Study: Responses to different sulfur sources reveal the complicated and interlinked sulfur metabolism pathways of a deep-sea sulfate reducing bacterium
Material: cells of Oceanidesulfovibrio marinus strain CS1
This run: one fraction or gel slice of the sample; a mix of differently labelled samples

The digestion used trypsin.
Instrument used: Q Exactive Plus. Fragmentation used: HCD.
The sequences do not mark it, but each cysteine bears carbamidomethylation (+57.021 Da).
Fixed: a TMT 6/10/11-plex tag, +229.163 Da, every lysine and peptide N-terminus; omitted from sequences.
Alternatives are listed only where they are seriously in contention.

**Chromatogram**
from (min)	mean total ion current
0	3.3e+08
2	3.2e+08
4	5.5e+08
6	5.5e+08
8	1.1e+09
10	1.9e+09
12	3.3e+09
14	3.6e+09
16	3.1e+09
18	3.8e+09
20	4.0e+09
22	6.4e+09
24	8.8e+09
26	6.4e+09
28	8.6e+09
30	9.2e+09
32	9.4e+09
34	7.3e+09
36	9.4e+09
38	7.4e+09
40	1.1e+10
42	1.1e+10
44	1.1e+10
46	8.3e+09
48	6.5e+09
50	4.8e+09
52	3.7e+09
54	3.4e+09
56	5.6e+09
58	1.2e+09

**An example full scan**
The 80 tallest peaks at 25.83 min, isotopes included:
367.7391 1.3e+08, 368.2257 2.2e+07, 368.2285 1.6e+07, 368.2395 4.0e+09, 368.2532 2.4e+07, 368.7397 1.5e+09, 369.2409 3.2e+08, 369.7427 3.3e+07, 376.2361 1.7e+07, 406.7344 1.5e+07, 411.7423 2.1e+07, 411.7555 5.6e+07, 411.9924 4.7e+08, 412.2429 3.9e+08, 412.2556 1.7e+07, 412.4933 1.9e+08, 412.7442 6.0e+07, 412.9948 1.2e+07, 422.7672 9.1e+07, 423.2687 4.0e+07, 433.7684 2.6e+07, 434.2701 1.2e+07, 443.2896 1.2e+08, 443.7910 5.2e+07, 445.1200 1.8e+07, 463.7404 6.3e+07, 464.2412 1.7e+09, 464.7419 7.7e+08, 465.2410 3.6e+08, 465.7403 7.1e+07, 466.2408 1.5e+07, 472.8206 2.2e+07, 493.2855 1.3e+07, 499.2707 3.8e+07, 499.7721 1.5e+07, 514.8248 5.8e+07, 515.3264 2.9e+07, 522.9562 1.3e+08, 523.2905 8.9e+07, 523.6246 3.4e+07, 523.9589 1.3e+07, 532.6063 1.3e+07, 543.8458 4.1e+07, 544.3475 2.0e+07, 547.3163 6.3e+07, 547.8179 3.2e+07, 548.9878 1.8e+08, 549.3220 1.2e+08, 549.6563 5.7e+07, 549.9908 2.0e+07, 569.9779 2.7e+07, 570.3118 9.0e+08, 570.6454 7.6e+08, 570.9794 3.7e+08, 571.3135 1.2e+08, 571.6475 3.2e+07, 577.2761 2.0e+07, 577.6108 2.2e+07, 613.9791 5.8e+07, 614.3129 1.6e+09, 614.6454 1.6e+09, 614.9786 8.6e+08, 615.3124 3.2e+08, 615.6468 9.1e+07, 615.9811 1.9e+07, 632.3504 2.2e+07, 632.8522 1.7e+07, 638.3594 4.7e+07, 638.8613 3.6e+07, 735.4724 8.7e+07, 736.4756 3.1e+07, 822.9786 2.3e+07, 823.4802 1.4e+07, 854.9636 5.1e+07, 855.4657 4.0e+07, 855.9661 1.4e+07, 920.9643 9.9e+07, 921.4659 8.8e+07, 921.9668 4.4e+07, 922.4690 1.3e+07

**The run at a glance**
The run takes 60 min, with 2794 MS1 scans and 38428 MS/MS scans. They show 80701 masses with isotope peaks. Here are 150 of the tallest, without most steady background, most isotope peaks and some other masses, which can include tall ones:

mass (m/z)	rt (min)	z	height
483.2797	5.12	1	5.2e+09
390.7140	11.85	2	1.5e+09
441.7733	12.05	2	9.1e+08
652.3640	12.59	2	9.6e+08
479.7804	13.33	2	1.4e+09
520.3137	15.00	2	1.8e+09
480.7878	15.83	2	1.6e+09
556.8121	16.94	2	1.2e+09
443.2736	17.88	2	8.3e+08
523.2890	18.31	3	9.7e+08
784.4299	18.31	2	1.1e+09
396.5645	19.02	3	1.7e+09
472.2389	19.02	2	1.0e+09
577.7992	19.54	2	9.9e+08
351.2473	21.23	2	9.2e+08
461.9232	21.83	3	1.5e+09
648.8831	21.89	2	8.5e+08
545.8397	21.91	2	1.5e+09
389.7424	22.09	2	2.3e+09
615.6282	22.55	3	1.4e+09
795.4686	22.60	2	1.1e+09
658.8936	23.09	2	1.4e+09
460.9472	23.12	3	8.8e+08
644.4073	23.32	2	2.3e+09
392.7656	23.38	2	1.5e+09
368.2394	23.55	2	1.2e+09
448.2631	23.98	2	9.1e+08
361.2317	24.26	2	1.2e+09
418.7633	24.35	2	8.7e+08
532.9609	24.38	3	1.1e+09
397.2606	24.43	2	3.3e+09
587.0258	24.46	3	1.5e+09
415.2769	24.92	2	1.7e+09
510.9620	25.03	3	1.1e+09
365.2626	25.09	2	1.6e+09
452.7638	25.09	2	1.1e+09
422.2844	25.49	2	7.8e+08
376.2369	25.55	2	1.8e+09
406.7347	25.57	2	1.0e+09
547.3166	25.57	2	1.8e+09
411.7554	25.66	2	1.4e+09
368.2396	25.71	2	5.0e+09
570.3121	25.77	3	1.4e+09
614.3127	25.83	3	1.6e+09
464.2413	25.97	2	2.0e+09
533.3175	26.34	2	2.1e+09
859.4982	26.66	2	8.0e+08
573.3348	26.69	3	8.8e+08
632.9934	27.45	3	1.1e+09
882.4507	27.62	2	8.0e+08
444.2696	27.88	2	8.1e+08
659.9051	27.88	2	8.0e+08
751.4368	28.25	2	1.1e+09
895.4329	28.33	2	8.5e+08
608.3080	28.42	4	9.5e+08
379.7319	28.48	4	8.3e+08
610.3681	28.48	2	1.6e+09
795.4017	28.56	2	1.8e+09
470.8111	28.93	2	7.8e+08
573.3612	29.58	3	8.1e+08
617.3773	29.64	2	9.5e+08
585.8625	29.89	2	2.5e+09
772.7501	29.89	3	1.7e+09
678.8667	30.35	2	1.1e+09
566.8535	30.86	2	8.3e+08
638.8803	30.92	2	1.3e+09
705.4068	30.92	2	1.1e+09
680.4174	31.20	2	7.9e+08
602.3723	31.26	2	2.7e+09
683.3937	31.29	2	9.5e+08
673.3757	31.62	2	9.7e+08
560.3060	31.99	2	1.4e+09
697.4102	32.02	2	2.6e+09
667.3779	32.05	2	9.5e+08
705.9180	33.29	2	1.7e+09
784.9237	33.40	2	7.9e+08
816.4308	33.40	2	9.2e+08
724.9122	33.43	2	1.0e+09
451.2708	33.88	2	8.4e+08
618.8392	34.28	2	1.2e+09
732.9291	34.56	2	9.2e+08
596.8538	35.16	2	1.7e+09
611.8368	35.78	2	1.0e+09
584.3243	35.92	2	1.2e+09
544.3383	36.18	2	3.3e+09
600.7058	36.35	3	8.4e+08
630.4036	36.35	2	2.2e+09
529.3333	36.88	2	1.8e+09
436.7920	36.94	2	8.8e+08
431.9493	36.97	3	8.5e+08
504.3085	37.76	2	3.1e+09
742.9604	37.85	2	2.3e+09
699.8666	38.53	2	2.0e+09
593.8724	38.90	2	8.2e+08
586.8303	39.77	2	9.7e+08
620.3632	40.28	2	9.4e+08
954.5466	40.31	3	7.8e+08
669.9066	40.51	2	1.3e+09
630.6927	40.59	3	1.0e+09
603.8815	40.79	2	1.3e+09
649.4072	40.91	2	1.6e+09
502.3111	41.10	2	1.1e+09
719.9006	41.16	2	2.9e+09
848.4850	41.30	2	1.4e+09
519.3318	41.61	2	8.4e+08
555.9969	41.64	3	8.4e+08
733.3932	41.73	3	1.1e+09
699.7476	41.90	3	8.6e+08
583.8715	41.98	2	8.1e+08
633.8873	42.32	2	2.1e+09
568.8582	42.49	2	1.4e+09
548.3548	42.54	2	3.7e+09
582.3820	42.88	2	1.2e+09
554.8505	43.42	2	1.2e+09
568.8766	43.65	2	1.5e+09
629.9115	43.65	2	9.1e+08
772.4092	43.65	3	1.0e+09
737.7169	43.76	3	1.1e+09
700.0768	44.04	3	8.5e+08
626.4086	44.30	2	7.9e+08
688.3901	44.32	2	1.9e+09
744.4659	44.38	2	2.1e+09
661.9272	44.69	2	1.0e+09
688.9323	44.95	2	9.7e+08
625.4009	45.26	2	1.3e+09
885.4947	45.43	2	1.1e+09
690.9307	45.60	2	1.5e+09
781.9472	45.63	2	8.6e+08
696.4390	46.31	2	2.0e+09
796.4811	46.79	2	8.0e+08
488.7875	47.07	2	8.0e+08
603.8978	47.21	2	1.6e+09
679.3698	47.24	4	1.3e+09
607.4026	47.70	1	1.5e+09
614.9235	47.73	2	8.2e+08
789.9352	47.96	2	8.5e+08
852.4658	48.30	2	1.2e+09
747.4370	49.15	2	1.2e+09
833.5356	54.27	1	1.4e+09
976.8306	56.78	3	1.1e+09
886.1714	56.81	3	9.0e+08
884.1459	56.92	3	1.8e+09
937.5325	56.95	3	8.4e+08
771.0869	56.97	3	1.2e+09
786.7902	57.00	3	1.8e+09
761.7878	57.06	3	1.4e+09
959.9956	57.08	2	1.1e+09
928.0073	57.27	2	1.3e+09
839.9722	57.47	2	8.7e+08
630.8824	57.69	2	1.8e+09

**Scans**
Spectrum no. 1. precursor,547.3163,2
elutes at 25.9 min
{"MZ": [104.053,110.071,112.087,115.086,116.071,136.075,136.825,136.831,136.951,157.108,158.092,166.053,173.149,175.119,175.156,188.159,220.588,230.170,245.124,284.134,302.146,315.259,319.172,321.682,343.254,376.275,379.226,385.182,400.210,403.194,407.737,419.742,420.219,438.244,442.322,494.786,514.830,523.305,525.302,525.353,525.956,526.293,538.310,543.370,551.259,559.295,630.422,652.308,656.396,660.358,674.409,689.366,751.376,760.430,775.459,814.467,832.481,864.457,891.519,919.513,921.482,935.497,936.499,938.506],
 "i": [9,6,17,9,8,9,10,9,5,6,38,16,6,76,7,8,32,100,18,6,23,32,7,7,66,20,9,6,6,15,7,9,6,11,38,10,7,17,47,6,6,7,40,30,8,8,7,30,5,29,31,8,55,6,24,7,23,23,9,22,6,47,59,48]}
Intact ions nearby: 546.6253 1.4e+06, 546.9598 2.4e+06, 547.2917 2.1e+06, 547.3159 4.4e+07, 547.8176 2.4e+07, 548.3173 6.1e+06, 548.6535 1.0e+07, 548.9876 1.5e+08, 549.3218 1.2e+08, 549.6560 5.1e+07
Peak identities: 104.05 -> M immonium, 112.09 -> R-17 immonium, 157.11 -> y1-18, 158.09 -> y1-17, 175.12 -> y1, 230.17 -> tag ion, 245.12 -> y2-17, 302.15 -> y3-17, 315.26 -> a1, 319.17 -> y3, 343.25 -> b1, 403.19 -> y4-17, 420.22 -> y4, 442.32 -> b2, 538.31 -> parent-18^2, 543.37 -> b3, 551.26 -> y5, 652.31 -> y6, 656.40 -> b4-18, 674.41 -> b4, 751.38 -> y7, 775.46 -> b5, 814.47 -> b6-18, 832.48 -> b6, 891.52 -> a7, 919.51 -> b7
Putative peptide: LVTMTGSR 99%
Source protein: ABC transporter substrate-binding protein (DQK91_19555, A0A6P1ZEQ2)

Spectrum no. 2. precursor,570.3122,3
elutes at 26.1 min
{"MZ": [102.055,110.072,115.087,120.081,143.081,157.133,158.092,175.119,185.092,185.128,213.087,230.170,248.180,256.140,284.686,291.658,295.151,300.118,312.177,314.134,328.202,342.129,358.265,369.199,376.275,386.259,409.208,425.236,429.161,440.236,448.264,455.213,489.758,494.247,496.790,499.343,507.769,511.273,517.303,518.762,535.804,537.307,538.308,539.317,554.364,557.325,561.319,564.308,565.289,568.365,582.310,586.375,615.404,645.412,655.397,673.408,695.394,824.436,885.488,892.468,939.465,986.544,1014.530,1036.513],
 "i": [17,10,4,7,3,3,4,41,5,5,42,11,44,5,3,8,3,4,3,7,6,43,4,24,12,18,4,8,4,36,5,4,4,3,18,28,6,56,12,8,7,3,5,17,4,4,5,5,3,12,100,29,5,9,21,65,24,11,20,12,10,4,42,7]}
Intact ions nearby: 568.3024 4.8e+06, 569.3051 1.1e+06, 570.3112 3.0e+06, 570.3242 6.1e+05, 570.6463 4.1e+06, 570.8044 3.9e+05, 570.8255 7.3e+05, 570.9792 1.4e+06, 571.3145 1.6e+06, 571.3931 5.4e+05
Peak identities: 102.06 -> E immonium, 110.07 -> H immonium, 115.09 -> internal-AA-28, 143.08 -> internal-AA, 157.13 -> internal-IA-28, 158.09 -> y1-17, 175.12 -> y1, 185.09 -> internal-SP, 185.13 -> internal-IA, 213.09 -> internal-PD, 230.17 -> tag ion, 256.14 -> y5^2, 291.66 -> y6^2, 295.15 -> y2-17, 300.12 -> internal-SPD, 312.18 -> y2, 342.13 -> internal-PDE, 358.27 -> a2, 369.20 -> y3, 386.26 -> b2, 429.16 -> internal-SPDE, 440.24 -> y4, 455.21 -> internal-PDEI, 494.25 -> y5-17, 499.34 -> b3, 511.27 -> y5, 518.76 -> y10^2, 564.31 -> parent-18^3, 565.29 -> y6-17, 568.37 -> b4-18, 582.31 -> y6, 586.38 -> b4, 645.41 -> a5, 655.40 -> b5-18, 673.41 -> b5, 695.39 -> y7, 824.44 -> y8, 885.49 -> b7, 939.47 -> y9, 1014.53 -> b8, 1036.51 -> y10
Putative peptide: GVISSPDEIAAAGHR 99%
Source protein: Acetate kinase (ackA, A0A6P1ZHA9)

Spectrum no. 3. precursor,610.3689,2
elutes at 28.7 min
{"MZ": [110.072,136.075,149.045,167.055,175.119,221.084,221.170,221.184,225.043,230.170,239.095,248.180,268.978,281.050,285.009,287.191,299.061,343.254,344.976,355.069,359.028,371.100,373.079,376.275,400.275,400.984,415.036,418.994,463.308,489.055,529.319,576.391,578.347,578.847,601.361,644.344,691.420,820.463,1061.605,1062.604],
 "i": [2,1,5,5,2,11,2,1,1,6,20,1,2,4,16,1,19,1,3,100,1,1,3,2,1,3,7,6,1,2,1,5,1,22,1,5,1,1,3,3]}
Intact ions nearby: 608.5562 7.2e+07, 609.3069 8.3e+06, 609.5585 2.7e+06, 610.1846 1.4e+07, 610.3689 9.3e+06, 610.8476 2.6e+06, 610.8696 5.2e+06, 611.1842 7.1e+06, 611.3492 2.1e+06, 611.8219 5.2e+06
Peak identities: 230.17 -> tag ion, 287.19 -> b1, 376.28 -> y1, 400.28 -> b2, 463.31 -> y2, 529.32 -> b3, 576.39 -> y3, 601.36 -> parent-18^2, 644.34 -> b4, 691.42 -> y4, 820.46 -> y5
Putative peptide: GIEDLSK 90%
Source protein: Large ribosomal subunit protein uL10 (rplJ, A0ABX6NLF8)

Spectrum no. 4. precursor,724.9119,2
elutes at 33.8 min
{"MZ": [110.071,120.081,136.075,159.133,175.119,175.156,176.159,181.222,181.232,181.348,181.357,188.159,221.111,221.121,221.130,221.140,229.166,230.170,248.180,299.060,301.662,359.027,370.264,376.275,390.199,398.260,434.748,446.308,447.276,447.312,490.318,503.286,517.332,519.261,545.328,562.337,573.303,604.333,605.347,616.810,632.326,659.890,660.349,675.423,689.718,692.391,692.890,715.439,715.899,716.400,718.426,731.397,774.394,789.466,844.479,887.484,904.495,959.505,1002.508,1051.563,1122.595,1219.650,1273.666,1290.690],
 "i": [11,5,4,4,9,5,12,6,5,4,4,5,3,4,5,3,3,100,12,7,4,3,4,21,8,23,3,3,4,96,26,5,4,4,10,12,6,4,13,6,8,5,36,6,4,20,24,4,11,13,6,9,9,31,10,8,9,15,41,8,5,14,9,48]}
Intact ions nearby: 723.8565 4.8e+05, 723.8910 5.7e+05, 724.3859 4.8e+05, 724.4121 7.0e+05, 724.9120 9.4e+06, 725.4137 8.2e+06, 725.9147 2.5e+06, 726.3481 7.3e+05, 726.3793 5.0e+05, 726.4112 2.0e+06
Peak identities: 230.17 -> tag ion, 376.28 -> y1, 390.20 -> b1, 490.32 -> y3, 503.29 -> b2, 604.33 -> a3, 605.35 -> y4, 632.33 -> b3, 715.90 -> parent-18^2, 716.40 -> parent-17^2, 718.43 -> y5, 731.40 -> b4, 844.48 -> b5, 959.51 -> b6
Putative peptide: CLEVLDGGK 95%
Source protein: Polyribonucleotide nucleotidyltransferase (pnp, A0ABX6NLN8)
Probably co-isolated: PAFDNIDAK/2 at m/z 724.91, with 398.26 -> b2, 447.31 -> y2, 545.33 -> b3, 562.34 -> y3, 675.42 -> y4, 774.39 -> b5, 789.47 -> y5, 887.48 -> b6, 904.50 -> y6, 1002.51 -> b7, 1051.56 -> y7, 1122.60 -> y8

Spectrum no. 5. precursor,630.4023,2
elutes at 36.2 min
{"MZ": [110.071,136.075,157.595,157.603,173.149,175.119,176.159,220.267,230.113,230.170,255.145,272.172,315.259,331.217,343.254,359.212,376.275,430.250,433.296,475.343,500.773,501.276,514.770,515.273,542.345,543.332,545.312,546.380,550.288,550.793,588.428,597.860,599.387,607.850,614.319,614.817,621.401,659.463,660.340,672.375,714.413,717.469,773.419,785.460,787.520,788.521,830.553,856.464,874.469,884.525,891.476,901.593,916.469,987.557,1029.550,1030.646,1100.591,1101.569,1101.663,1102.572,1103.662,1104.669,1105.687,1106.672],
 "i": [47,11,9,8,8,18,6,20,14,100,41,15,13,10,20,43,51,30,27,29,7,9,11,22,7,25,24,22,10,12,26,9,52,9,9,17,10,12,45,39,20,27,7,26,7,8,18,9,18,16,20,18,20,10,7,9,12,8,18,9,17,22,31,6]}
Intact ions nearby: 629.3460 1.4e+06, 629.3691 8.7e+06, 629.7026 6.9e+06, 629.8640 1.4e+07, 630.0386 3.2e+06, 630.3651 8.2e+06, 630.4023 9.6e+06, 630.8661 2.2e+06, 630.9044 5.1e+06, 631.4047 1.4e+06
Peak identities: 230.17 -> tag ion, 331.22 -> a1, 359.21 -> b1, 376.28 -> y1, 430.25 -> b2, 475.34 -> y2, 543.33 -> b3, 588.43 -> y3, 621.40 -> parent-18^2, 672.38 -> b4, 717.47 -> y4, 785.46 -> b5, 830.55 -> y5, 884.53 -> b6, 901.59 -> y6
Putative peptide: EALEIVK 99%
Source protein: Transcriptional regulator (DQK91_08620, A0A6P1ZL39)
Probably co-isolated: GIAAYADHAQILGK/3 at m/z 629.37, with 433.30 -> y2, 542.35 -> b4, 546.38 -> y3, 659.46 -> y4, 787.52 -> y5, 891.48 -> b7

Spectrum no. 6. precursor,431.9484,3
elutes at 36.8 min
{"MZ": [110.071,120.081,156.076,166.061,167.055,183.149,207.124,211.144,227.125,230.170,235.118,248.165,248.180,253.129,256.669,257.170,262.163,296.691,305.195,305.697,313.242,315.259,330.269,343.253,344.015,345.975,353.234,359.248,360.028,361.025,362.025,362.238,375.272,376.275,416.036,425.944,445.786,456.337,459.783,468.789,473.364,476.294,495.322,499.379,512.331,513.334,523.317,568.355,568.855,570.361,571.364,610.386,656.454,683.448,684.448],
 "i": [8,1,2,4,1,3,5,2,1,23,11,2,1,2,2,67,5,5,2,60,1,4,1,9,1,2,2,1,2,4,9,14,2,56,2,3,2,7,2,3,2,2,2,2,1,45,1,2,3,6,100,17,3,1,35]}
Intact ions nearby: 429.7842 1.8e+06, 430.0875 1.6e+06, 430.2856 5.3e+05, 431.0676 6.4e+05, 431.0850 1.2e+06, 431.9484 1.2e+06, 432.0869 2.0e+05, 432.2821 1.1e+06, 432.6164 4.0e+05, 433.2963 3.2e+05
Peak identities: 110.07 -> H immonium, 183.15 -> internal-LP-28, 207.12 -> internal-PH-28, 211.14 -> internal-LP, 230.17 -> tag ion, 235.12 -> internal-PH, 257.17 -> y2^2, 305.70 -> y3^2, 315.26 -> a1, 343.25 -> b1, 359.25 -> y1-17, 362.24 -> y4^2, 376.28 -> y1, 425.94 -> parent-18^3, 456.34 -> b2, 459.78 -> b6^2, 476.29 -> y6^2, 495.32 -> y2-18, 513.33 -> y2, 571.36 -> b3, 610.39 -> y3, 656.45 -> a4, 684.45 -> b4
Putative peptide: ILDLPHK 99%
Source protein: Glyceraldehyde-3-phosphate dehydrogenase (gap, A0A6P1ZJK8)

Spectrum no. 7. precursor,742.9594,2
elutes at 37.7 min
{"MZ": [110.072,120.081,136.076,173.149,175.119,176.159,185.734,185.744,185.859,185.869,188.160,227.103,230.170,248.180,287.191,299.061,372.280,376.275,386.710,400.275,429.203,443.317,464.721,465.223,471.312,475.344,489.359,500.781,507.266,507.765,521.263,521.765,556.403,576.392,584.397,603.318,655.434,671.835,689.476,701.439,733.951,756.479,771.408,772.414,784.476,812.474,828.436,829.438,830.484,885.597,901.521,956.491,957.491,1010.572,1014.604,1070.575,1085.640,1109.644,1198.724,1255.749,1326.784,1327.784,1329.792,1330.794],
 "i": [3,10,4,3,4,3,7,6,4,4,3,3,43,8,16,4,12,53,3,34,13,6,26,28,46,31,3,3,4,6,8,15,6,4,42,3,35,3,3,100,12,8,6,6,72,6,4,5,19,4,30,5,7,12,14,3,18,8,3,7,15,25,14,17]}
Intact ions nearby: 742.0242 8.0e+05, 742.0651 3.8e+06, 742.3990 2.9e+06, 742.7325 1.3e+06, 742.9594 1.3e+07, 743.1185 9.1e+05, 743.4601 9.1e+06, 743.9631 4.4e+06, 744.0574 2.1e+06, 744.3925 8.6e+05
Peak identities: 227.10 -> internal-EP, 230.17 -> tag ion, 287.19 -> b1, 372.28 -> a2, 376.28 -> y1, 400.28 -> b2, 443.32 -> a3, 471.31 -> b3, 475.34 -> y2, 556.40 -> a4, 584.40 -> b4, 655.43 -> b5, 701.44 -> y4, 733.95 -> parent-18^2, 756.48 -> a6, 784.48 -> b6, 812.47 -> y5-18, 830.48 -> y5, 901.52 -> y6, 1010.57 -> b8, 1014.60 -> y7, 1085.64 -> y8, 1109.64 -> b9, 1198.72 -> y9
Putative peptide: GLALAEPEVK 99%
Source protein: Adenylyl-sulfate reductase subunit alpha (DQK91_00230, A0A6P1ZPA3)

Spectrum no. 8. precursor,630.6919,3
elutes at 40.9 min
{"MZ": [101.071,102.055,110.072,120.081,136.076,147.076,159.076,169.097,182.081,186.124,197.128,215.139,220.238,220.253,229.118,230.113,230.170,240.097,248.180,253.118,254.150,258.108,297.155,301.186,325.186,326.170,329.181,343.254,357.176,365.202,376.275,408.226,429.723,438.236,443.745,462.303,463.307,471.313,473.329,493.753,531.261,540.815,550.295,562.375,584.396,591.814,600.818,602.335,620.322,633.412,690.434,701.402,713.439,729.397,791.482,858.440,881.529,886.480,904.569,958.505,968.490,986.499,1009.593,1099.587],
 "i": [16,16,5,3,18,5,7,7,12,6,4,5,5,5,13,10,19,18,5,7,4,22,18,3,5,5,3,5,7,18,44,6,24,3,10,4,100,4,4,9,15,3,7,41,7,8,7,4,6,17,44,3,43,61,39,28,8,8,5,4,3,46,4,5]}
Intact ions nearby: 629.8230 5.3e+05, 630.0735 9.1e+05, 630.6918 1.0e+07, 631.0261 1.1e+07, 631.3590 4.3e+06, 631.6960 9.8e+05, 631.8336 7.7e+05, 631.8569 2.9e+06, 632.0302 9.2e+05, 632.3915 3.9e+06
Peak identities: 101.07 -> Q immonium, 102.06 -> E immonium, 159.08 -> internal-TG, 197.13 -> internal-IT-18, 215.14 -> internal-IT, 229.12 -> internal-EV, 230.11 -> internal-TGA, 230.17 -> tag ion, 240.10 -> internal-EQ-18, 258.11 -> internal-EQ, 329.18 -> internal-TGAV, 357.18 -> internal-VEQ, 376.28 -> y1, 463.31 -> y2, 531.26 -> b3, 562.38 -> y3, 633.41 -> y4, 690.43 -> y5, 701.40 -> a5, 729.40 -> b5, 791.48 -> y6, 858.44 -> b6, 904.57 -> y7, 958.51 -> a7, 968.49 -> b7-18, 986.50 -> b7, 1099.59 -> b8
Putative peptide: DGEVVEQITGAVSK 99%
Source protein: Thioredoxin (trxA, A0A6P1ZII2)

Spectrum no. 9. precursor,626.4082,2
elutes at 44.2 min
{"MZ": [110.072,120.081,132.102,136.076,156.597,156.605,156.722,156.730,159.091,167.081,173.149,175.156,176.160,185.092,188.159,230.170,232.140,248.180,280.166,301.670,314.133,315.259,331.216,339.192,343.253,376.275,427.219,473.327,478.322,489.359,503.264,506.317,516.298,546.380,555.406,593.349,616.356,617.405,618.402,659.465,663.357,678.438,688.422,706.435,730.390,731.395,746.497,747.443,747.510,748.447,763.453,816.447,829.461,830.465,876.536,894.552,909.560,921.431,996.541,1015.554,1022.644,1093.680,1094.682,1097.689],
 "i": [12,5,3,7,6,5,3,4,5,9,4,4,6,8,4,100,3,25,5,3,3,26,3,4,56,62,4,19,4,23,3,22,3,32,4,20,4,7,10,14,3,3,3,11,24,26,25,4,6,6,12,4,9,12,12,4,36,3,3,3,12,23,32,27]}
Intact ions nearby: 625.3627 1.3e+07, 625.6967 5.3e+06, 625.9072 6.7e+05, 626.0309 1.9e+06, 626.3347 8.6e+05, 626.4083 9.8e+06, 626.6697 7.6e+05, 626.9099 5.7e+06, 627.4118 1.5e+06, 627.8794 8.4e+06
Peak identities: 136.08 -> Y immonium, 230.17 -> tag ion, 315.26 -> a1, 343.25 -> b1, 376.28 -> y1, 478.32 -> a2, 489.36 -> y2, 506.32 -> b2, 546.38 -> y3, 593.35 -> b3, 617.41 -> parent-18^2, 659.47 -> y4, 678.44 -> a4, 688.42 -> b4-18, 706.44 -> b4, 746.50 -> y5, 763.45 -> b5, 876.54 -> b6, 909.56 -> y6
Putative peptide: LYSLGLK 99%
Source protein: Fe-S-containing hydro-lyase (DQK91_19505, A0A6P1ZCN0)
Probably co-isolated: TQGVDVPSLEELK/3 at m/z 625.03, with 516.30 -> b3, 618.40 -> y3, 730.39 -> b5, 747.44 -> y4, 829.46 -> b6

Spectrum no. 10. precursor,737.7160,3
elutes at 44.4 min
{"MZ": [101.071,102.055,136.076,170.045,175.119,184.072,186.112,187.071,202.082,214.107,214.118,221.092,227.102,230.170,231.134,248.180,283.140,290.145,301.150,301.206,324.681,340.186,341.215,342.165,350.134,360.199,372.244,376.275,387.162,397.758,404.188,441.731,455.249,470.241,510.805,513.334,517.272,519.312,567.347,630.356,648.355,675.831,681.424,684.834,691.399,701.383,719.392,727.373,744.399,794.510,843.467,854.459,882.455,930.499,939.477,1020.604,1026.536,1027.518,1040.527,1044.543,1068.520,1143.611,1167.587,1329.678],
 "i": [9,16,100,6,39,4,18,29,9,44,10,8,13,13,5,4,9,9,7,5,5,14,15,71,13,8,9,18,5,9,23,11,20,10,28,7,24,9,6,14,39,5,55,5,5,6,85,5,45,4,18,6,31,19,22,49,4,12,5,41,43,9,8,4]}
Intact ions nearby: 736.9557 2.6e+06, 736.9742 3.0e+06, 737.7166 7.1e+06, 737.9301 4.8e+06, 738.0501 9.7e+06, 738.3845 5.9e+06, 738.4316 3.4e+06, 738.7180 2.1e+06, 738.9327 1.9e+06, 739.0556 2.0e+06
Peak identities: 102.06 -> E immonium, 136.08 -> Y immonium, 175.12 -> y1, 184.07 -> internal-NS-18, 187.07 -> internal-GE, 202.08 -> internal-NS, 214.12 -> internal-VN, 221.09 -> internal-YG, 230.17 -> tag ion, 283.14 -> internal-VNS-18, 290.15 -> y2, 301.15 -> internal-VNS, 301.21 -> b1, 341.22 -> internal-NLI, 350.13 -> internal-YGE, 372.24 -> b2, 387.16 -> y3-17, 404.19 -> y3, 517.27 -> y4, 519.31 -> b3, 630.36 -> y5, 648.36 -> b4, 691.40 -> a5, 701.38 -> b5-18, 719.39 -> b5, 727.37 -> y6-17, 744.40 -> y6, 843.47 -> y7, 854.46 -> a6, 882.46 -> b6, 930.50 -> y8, 939.48 -> b7, 1026.54 -> y9-18, 1027.52 -> y9-17, 1040.53 -> a8, 1044.54 -> y9, 1068.52 -> b8, 1143.61 -> y10, 1167.59 -> b9, 1329.68 -> y12
Putative peptide: AAFEAYGEVNSVNLINDR 99%
Source protein: RNA-binding protein (DQK91_13565, A0A6P1ZFQ6)

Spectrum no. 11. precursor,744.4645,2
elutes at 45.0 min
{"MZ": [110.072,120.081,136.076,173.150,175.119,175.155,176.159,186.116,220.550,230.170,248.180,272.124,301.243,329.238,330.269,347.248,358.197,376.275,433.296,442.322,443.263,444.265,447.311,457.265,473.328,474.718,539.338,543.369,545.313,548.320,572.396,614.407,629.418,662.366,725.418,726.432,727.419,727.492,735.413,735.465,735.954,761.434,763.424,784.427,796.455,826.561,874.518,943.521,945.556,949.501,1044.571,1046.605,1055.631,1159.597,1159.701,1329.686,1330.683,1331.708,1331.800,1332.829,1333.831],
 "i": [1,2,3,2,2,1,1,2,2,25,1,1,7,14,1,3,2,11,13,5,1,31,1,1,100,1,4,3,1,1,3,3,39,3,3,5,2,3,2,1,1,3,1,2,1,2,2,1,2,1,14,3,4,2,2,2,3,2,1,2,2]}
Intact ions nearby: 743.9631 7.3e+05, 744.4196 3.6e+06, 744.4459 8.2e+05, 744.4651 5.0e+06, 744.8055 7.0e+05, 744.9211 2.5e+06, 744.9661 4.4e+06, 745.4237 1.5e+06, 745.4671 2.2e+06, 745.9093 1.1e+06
Peak identities: 230.17 -> tag ion, 301.24 -> a1, 329.24 -> b1, 376.28 -> y1, 433.30 -> y2, 442.32 -> b2, 543.37 -> b3, 548.32 -> y3, 614.41 -> b4, 662.37 -> y4, 727.49 -> b5, 735.95 -> parent-17^2, 761.43 -> y5, 826.56 -> b6, 874.52 -> y6, 945.56 -> y7, 1046.61 -> y8, 1055.63 -> b8
Putative peptide: VLTALVNDGK 99%
Source protein: Dissimilatory sulfite reductase-asociated protein DsvD (DQK91_03405, A0A6P1ZJF5)

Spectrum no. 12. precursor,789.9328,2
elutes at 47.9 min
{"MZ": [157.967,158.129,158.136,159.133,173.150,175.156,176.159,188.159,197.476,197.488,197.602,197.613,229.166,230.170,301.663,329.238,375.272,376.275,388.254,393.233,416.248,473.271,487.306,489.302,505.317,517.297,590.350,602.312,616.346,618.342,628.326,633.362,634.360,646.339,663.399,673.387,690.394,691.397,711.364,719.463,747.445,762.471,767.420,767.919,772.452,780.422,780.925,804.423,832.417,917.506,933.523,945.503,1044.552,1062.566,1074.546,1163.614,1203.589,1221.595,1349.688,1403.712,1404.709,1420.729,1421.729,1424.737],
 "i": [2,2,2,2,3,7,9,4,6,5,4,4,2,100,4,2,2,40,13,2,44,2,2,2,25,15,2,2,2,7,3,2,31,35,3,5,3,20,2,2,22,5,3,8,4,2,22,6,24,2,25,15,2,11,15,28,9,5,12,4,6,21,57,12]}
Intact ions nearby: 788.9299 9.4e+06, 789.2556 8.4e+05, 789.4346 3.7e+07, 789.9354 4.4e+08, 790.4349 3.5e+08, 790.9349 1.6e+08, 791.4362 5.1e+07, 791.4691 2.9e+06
Peak identities: 230.17 -> tag ion, 376.28 -> y1, 388.25 -> a1, 416.25 -> b1, 487.31 -> y2-18, 489.30 -> a2, 505.32 -> y2, 517.30 -> b2, 616.35 -> y3-18, 618.34 -> a3, 628.33 -> b3-18, 634.36 -> y3, 646.34 -> b3, 747.45 -> y4, 780.93 -> parent-18^2, 804.42 -> a4, 832.42 -> b4, 917.51 -> a5, 933.52 -> y5, 945.50 -> b5, 1044.55 -> y6-18, 1062.57 -> y6, 1074.55 -> b6, 1163.61 -> y7, 1203.59 -> b7
Putative peptide: WTEWIEEK 99%
Source protein: Peroxiredoxin (DQK91_00535, A0A6P1ZPG7)

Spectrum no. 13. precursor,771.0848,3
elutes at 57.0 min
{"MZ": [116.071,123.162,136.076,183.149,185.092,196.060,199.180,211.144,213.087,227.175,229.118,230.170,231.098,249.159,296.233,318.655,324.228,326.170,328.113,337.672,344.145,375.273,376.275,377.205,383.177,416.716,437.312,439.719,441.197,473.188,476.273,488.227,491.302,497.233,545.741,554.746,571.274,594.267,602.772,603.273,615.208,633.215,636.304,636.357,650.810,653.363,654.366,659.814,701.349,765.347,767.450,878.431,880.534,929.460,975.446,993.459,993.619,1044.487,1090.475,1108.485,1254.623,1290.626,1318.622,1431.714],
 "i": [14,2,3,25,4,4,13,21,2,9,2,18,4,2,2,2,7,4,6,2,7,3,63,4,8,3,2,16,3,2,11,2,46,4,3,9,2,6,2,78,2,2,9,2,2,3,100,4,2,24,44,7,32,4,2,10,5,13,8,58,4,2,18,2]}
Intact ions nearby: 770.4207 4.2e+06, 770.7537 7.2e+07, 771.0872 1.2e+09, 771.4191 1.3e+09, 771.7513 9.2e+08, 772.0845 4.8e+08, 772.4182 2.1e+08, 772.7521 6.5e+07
Peak identities: 136.08 -> Y immonium, 183.15 -> internal-PL-28, 185.09 -> internal-DP-28, 199.18 -> internal-LI-28, 211.14 -> internal-PL, 213.09 -> internal-DP, 227.18 -> internal-LI, 229.12 -> internal-LD, 230.17 -> tag ion, 324.23 -> internal-PLI, 326.17 -> internal-DPL, 328.11 -> internal-DDP, 344.15 -> internal-LDD, 376.28 -> y1, 377.21 -> b1, 437.31 -> internal-PLIL, 441.20 -> internal-LDDP, 473.19 -> internal-ELDD, 476.27 -> b2, 491.30 -> y2, 636.30 -> b3, 636.36 -> y3-18, 654.37 -> y3, 701.35 -> b4-64, 765.35 -> b4, 767.45 -> y4, 878.43 -> b5, 880.53 -> y5, 929.46 -> b6-64, 975.45 -> b6-18, 993.46 -> b6, 993.62 -> y6, 1044.49 -> b7-64, 1090.48 -> b7-18, 1108.49 -> b7, 1254.62 -> b9-64, 1290.63 -> a9, 1318.62 -> b9, 1431.71 -> b10
Putative peptide: M[+15.9949]VCELDDPLILIYDK 99%
Source protein: Chaperonin GroEL (groL, A0A6P1ZMB9)

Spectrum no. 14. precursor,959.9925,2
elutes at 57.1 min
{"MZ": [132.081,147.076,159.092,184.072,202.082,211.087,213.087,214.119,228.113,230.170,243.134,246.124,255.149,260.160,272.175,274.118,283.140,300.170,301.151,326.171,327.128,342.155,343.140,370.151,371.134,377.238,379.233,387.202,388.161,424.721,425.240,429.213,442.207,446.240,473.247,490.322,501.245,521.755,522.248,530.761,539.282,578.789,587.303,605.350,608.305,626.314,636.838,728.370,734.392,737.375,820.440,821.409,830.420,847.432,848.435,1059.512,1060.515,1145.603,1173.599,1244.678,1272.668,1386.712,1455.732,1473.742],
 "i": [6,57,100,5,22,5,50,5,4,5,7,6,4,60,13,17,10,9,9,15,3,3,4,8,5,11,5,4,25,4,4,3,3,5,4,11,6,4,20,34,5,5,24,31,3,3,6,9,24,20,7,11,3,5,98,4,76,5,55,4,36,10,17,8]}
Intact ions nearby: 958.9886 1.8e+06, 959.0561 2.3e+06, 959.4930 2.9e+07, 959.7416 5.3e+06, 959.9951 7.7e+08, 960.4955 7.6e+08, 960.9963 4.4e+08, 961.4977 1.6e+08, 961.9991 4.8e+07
Peak identities: 147.08 -> y1, 159.09 -> W immonium, 184.07 -> internal-NS-18, 202.08 -> internal-NS, 213.09 -> internal-PD, 214.12 -> internal-VN, 230.17 -> tag ion, 243.13 -> y2-17, 246.12 -> internal-SW-28, 260.16 -> y2, 272.18 -> internal-WL-28, 274.12 -> internal-SW, 283.14 -> internal-VNS-18, 300.17 -> internal-WL, 301.15 -> internal-VNS, 326.17 -> internal-PDL, 327.13 -> internal-NPD, 370.15 -> internal-NSW-18, 377.24 -> b1, 387.20 -> internal-SWL, 388.16 -> internal-NSW, 425.24 -> internal-PDLV, 429.21 -> y3-17, 446.24 -> y3, 490.32 -> b2, 501.25 -> internal-NSWL, 539.28 -> internal-PDLVN, 605.35 -> b3, 626.31 -> internal-PDLVNS, 728.37 -> y6-18, 734.39 -> b4, 820.44 -> a5, 830.42 -> b5-18, 848.44 -> b5, 1060.52 -> b7, 1145.60 -> a8, 1173.60 -> b8, 1244.68 -> a9, 1272.67 -> b9, 1386.71 -> b10, 1455.73 -> b11-18, 1473.74 -> b11
Putative peptide: FIDENPDLVNSWLQ 99%
Source protein: Glycine betaine ABC transporter substrate-binding protein (DQK91_03140, A0A6P1ZJF1)

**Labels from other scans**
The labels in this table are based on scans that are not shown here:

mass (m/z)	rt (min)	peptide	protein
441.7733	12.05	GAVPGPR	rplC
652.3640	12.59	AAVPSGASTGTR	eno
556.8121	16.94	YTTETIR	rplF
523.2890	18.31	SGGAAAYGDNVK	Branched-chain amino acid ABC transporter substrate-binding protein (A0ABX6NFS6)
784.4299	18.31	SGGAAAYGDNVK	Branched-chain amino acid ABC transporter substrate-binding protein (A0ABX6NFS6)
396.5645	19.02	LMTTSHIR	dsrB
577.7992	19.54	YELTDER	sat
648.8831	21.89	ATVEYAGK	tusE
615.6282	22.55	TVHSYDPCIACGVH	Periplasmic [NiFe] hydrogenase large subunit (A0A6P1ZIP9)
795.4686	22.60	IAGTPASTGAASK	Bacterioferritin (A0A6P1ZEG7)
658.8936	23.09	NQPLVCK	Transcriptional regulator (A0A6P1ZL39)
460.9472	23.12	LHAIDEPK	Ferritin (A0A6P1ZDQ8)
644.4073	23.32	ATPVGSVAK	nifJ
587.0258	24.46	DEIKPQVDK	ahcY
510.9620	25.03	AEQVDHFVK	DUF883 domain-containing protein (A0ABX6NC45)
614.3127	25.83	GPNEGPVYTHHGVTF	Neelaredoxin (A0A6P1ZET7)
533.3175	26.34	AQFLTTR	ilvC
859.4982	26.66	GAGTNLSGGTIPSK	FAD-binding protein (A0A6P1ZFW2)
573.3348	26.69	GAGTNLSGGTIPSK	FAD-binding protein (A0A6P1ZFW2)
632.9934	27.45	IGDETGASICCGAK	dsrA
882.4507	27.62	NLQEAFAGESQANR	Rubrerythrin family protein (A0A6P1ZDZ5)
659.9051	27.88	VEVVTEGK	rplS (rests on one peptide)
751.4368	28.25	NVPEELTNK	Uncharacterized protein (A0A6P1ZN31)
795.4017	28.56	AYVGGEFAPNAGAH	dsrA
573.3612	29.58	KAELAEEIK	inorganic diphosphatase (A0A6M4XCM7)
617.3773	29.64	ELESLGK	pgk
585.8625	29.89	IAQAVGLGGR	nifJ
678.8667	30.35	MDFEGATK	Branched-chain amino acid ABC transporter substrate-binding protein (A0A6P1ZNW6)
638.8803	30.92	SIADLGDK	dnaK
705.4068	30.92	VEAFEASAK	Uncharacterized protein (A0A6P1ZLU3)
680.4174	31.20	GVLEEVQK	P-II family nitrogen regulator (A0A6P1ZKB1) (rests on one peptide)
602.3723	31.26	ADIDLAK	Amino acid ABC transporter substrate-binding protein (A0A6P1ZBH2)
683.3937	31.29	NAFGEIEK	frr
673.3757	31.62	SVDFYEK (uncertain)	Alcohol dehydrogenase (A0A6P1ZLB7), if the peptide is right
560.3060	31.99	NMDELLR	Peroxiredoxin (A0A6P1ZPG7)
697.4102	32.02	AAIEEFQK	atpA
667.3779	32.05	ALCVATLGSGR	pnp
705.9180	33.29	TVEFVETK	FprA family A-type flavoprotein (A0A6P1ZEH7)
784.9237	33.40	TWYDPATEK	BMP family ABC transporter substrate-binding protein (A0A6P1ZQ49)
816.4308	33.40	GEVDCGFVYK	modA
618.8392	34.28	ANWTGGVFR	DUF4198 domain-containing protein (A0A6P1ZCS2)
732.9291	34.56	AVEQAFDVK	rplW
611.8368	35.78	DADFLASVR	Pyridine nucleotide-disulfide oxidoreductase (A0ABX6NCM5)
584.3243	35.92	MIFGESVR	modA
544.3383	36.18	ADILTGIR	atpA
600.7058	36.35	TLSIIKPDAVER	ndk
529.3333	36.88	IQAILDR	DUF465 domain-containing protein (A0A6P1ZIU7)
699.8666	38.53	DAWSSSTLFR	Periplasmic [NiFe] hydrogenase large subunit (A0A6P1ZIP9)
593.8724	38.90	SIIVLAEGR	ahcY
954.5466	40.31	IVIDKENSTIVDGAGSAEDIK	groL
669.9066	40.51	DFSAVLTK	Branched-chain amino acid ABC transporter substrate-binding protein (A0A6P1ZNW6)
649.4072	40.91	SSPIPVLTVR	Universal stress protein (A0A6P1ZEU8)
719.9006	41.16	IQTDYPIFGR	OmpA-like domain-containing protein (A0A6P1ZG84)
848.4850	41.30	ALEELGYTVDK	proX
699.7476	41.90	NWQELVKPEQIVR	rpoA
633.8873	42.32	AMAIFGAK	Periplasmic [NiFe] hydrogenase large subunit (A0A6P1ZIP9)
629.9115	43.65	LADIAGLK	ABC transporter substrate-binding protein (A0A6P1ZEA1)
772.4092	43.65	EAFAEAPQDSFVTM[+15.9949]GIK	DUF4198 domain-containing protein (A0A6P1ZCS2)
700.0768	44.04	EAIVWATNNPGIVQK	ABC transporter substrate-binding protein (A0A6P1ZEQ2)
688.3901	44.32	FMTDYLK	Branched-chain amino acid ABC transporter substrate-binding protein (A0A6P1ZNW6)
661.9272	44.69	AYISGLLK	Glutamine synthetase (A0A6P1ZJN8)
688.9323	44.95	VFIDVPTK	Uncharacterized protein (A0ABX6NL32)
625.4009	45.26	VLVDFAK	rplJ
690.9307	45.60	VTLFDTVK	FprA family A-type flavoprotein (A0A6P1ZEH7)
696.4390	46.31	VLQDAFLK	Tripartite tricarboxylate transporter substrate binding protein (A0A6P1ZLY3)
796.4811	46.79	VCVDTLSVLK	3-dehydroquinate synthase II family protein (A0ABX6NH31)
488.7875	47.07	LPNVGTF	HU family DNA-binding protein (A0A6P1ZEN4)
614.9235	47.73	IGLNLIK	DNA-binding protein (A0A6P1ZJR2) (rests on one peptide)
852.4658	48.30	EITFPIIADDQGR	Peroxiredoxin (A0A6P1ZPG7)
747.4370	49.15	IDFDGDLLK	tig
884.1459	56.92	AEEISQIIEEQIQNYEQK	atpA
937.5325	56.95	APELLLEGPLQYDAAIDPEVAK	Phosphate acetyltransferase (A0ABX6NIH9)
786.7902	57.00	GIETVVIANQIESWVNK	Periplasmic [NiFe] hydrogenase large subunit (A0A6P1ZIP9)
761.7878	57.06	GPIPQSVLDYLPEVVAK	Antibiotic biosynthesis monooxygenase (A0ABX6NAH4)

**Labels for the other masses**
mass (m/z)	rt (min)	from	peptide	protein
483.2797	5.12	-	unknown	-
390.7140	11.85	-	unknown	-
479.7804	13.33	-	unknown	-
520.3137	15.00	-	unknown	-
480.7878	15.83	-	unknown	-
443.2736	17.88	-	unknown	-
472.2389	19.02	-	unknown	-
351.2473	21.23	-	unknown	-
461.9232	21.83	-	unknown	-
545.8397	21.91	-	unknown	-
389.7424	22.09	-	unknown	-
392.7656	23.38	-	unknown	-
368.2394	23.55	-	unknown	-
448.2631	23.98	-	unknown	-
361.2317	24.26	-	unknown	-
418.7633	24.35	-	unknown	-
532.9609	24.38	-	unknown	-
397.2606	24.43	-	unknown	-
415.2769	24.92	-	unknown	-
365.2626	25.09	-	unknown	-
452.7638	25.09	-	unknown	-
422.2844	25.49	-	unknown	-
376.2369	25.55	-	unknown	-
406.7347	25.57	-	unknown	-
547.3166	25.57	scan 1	LVTMTGSR	ABC transporter substrate-binding protein (A0A6P1ZEQ2)
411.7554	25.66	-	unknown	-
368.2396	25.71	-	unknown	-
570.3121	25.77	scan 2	GVISSPDEIAAAGHR	ackA
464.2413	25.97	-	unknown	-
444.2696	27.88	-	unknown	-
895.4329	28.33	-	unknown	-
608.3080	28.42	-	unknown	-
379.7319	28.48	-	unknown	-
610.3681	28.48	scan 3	GIEDLSK	rplJ
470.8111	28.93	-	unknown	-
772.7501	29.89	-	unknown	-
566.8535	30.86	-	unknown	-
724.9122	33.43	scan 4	CLEVLDGGK	pnp
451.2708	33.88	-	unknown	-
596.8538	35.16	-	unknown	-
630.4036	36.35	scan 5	EALEIVK	Transcriptional regulator (A0A6P1ZL39)
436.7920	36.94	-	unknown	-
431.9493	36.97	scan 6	ILDLPHK	gap
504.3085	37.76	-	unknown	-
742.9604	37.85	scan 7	GLALAEPEVK	Adenylyl-sulfate reductase subunit alpha (A0A6P1ZPA3)
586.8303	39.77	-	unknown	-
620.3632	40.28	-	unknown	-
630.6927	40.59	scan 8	DGEVVEQITGAVSK	trxA
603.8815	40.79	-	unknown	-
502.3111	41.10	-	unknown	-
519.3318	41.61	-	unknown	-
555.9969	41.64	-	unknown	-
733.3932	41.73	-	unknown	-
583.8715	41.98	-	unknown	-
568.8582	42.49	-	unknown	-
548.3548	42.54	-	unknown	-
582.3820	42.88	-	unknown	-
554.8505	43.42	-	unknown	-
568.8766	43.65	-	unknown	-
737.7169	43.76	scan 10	AAFEAYGEVNSVNLINDR	RNA-binding protein (A0A6P1ZFQ6)
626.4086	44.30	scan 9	LYSLGLK	Fe-S-containing hydro-lyase (A0A6P1ZCN0)
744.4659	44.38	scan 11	VLTALVNDGK	Dissimilatory sulfite reductase-asociated protein DsvD (A0A6P1ZJF5)
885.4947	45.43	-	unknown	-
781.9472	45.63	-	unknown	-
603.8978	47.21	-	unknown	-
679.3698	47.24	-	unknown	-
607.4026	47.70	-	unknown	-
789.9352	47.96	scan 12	WTEWIEEK	Peroxiredoxin (A0A6P1ZPG7)
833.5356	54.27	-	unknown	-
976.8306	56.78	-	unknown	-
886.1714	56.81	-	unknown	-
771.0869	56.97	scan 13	M[+15.9949]VCELDDPLILIYDK	groL
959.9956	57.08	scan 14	FIDENPDLVNSWLQ	Glycine betaine ABC transporter substrate-binding protein (A0A6P1ZJF1)
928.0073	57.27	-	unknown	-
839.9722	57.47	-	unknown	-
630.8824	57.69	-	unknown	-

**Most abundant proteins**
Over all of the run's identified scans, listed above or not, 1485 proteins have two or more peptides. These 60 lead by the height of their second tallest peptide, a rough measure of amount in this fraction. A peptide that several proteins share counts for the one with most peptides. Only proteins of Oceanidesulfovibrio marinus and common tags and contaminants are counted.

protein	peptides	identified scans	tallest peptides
ATP synthase subunit alpha (atpA, A0A6P1ZNI9)	20	58	3.3e+09 2.6e+09 1.8e+09
Pyruvate:ferredoxin oxidoreductase (nifJ, A0ABX6NC80)	42	121	2.5e+09 2.3e+09 5.6e+08
Periplasmic [NiFe] hydrogenase large subunit (DQK91_07035, A0A6P1ZIP9)	28	151	2.1e+09 2.0e+09 1.8e+09
FprA family A-type flavoprotein (DQK91_13865, A0A6P1ZEH7)	10	30	1.7e+09 1.5e+09 3.8e+07
Transcriptional regulator (DQK91_08620, A0A6P1ZL39)	5	11	2.2e+09 1.4e+09 3.6e+07
Branched-chain amino acid ABC transporter substrate-binding protein (DQK91_04950, A0A6P1ZNW6)	14	72	1.9e+09 1.3e+09 1.1e+09
Large ribosomal subunit protein uL10 (rplJ, A0ABX6NLF8)	5	14	1.6e+09 1.3e+09 7.3e+06
Peroxiredoxin (DQK91_00535, A0A6P1ZPG7)	4	38	1.4e+09 1.2e+09 8.5e+08
Dissimilatory-type sulfite reductase subunit alpha (dsrA, A0A6P1ZMT0)	18	41	1.8e+09 1.1e+09 1.1e+08
DUF4198 domain-containing protein (DQK91_18590, A0A6P1ZCS2)	21	79	1.2e+09 1.0e+09 2.9e+08
Polyribonucleotide nucleotidyltransferase (pnp, A0ABX6NLN8)	11	40	1.0e+09 9.5e+08 6.6e+08
Molybdate ABC transporter substrate-binding protein (modA, A0A6P1ZHP4)	8	28	1.2e+09 9.2e+08 3.0e+08
ABC transporter substrate-binding protein (DQK91_19555, A0A6P1ZEQ2)	14	65	1.8e+09 8.5e+08 4.4e+08
Adenosylhomocysteinase (ahcY, A0A6P1ZNC1)	15	25	1.5e+09 8.2e+08 2.2e+08
Chaperonin GroEL (groL, A0A6P1ZMB9)	19	62	1.2e+09 7.8e+08 7.2e+08
Phosphate acetyltransferase (E8L03_10970, A0ABX6NIH9)	19	42	8.4e+08 7.5e+08 7.1e+08
Tripartite tricarboxylate transporter substrate binding protein (DQK91_02530, A0A6P1ZLY3)	14	31	2.0e+09 7.5e+08 8.7e+07
Glutamine synthetase (DQK91_03950, A0A6P1ZJN8)	14	90	1.0e+09 7.4e+08 3.0e+08
sulfate adenylyltransferase (sat, A0A6P1ZKR7)	30	76	9.9e+08 6.7e+08 6.2e+08
Pyridine nucleotide-disulfide oxidoreductase (E8L03_03750, A0ABX6NCM5)	18	34	1.0e+09 6.5e+08 2.9e+08
Trigger factor (tig, A0A6P1ZGE1)	8	25	1.2e+09 6.3e+08 1.2e+08
Glyceraldehyde-3-phosphate dehydrogenase (gap, A0A6P1ZJK8)	9	17	8.5e+08 6.0e+08 4.5e+07
Phosphoenolpyruvate synthase (DQK91_06945, A0A6P1ZK04)	22	35	7.5e+08 5.5e+08 7.0e+07
Ketol-acid reductoisomerase (NADP(+)) (ilvC, A0A6P1ZGI2)	11	48	2.1e+09 5.3e+08 4.6e+08
FAD-binding protein (DQK91_10490, A0A6P1ZFW2)	18	37	8.8e+08 5.3e+08 2.7e+08
Glycine betaine/L-proline ABC transporter substrate-binding protein ProX (proX, A0A6P1ZF96)	10	25	1.4e+09 5.0e+08 2.1e+08
fructose-bisphosphate aldolase (E8L03_18205, A0ABX6NJE4)	9	39	7.2e+08 4.9e+08 1.7e+08
Uncharacterized protein (DQK91_02315, A0A6P1ZLU3)	9	36	1.1e+09 4.8e+08 6.4e+07
Dissimilatory-type sulfite reductase subunit beta (dsrB, A0A6P1ZKV4)	25	94	1.7e+09 4.6e+08 2.7e+08
Amino acid ABC transporter substrate-binding protein (DQK91_17565, A0A6P1ZCS0)	13	29	5.4e+08 4.6e+08 1.7e+08
Transcription termination/antitermination protein NusA (nusA, A0A6P1ZGN3)	5	8	5.7e+08 4.6e+08 4.0e+08
Branched-chain amino acid ABC transporter substrate-binding protein (E8L03_05720, A0ABX6NFS6)	18	51	1.1e+09 4.5e+08 1.7e+08
Adenylosuccinate synthetase (purA, A0ABX6NJT5)	6	11	5.0e+08 4.5e+08 1.1e+08
Chaperone protein DnaK (dnaK, A0A6P1ZEN0)	12	20	1.3e+09 4.4e+08 4.0e+07
DNA-directed RNA polymerase subunit beta (rpoB, A0ABX6NLD5)	23	39	5.7e+08 4.3e+08 3.7e+08
NADH-quinone oxidoreductase subunit D (DQK91_08940, A0A6P1ZI24)	8	25	6.0e+08 4.3e+08 3.8e+08
Phosphoglycerate kinase (pgk, A0A6P1ZLI5)	7	24	9.5e+08 4.3e+08 2.5e+08
Beta sliding clamp (DQK91_03980, A0A6P1ZNG6)	6	26	4.5e+08 4.2e+08 1.1e+08
2Fe-2S iron-sulfur cluster binding domain-containing protein (E8L03_11880, A0ABX6NH41)	37	99	5.9e+08 4.1e+08 4.0e+08
DNA-directed RNA polymerase subunit beta' (rpoC, A0A6P1ZI03)	22	40	4.2e+08 4.0e+08 3.7e+08
DNA-directed RNA polymerase subunit alpha (rpoA, A0A6P1ZEJ3)	9	16	8.6e+08 3.9e+08 1.3e+08
3-phosphoshikimate 1-carboxyvinyltransferase (aroA, A0ABX6NGV2)	6	12	6.6e+08 3.8e+08 3.6e+07
OmpA-like domain-containing protein (DQK91_12675, A0A6P1ZG84)	14	42	2.9e+09 3.7e+08 2.9e+08
Bacterioferritin (DQK91_16975, A0A6P1ZEG7)	11	17	1.1e+09 3.6e+08 6.7e+07
Glycine betaine ABC transporter substrate-binding protein (DQK91_03140, A0A6P1ZJF1)	7	21	1.1e+09 3.4e+08 2.6e+07
Lactate utilization protein (DQK91_10510, A0A6P1ZIQ6)	6	17	3.6e+08 3.4e+08 9.0e+07
Lon protease (lon, A0A6P1ZFG2)	8	15	3.6e+08 3.3e+08 5.0e+07
CBS domain-containing protein (DQK91_10005, A0A6P1ZHV5)	9	16	8.7e+08 3.2e+08 1.7e+08
Aminotransferase (DQK91_06245, A0A6P1ZI72)	11	20	3.5e+08 3.1e+08 1.8e+07
Malate dehydrogenase (E8L03_13895, A0ABX6NIA6)	15	35	5.1e+08 2.9e+08 2.7e+08
3-oxoacyl-[acyl-carrier-protein] reductase (fabG, A0ABX6NDE0)	6	12	6.7e+08 2.9e+08 5.7e+07
Acetate kinase (ackA, A0A6P1ZHA9)	11	19	1.4e+09 2.8e+08 2.0e+08
ABC transporter substrate-binding protein (E8L03_15205, A0ABX6NKN9)	9	15	6.1e+08 2.8e+08 1.6e+08
HAMP domain-containing protein (E8L03_19785, A0ABX6NLB8)	8	14	5.2e+08 2.8e+08 1.3e+08
Alanine--tRNA ligase (alaS, A0ABX6NMT4)	7	13	2.9e+08 2.8e+08 1.2e+08
Class I SAM-dependent methyltransferase (E8L03_13100, A0ABX6NHS8)	9	12	2.9e+08 2.8e+08 2.6e+08
Adenylyl-sulfate reductase subunit alpha (DQK91_00230, A0A6P1ZPA3)	33	88	2.3e+09 2.7e+08 7.2e+07
Enolase (eno, A0A6P1ZJP1)	13	32	9.6e+08 2.7e+08 1.2e+08
Elongation factor G (fusA, A0A6P1ZPD8)	15	27	4.5e+08 2.7e+08 1.4e+08
HEAT repeat domain-containing protein (DQK91_12870, A0A6P1ZFV3)	9	19	3.0e+08 2.7e+08 1.1e+08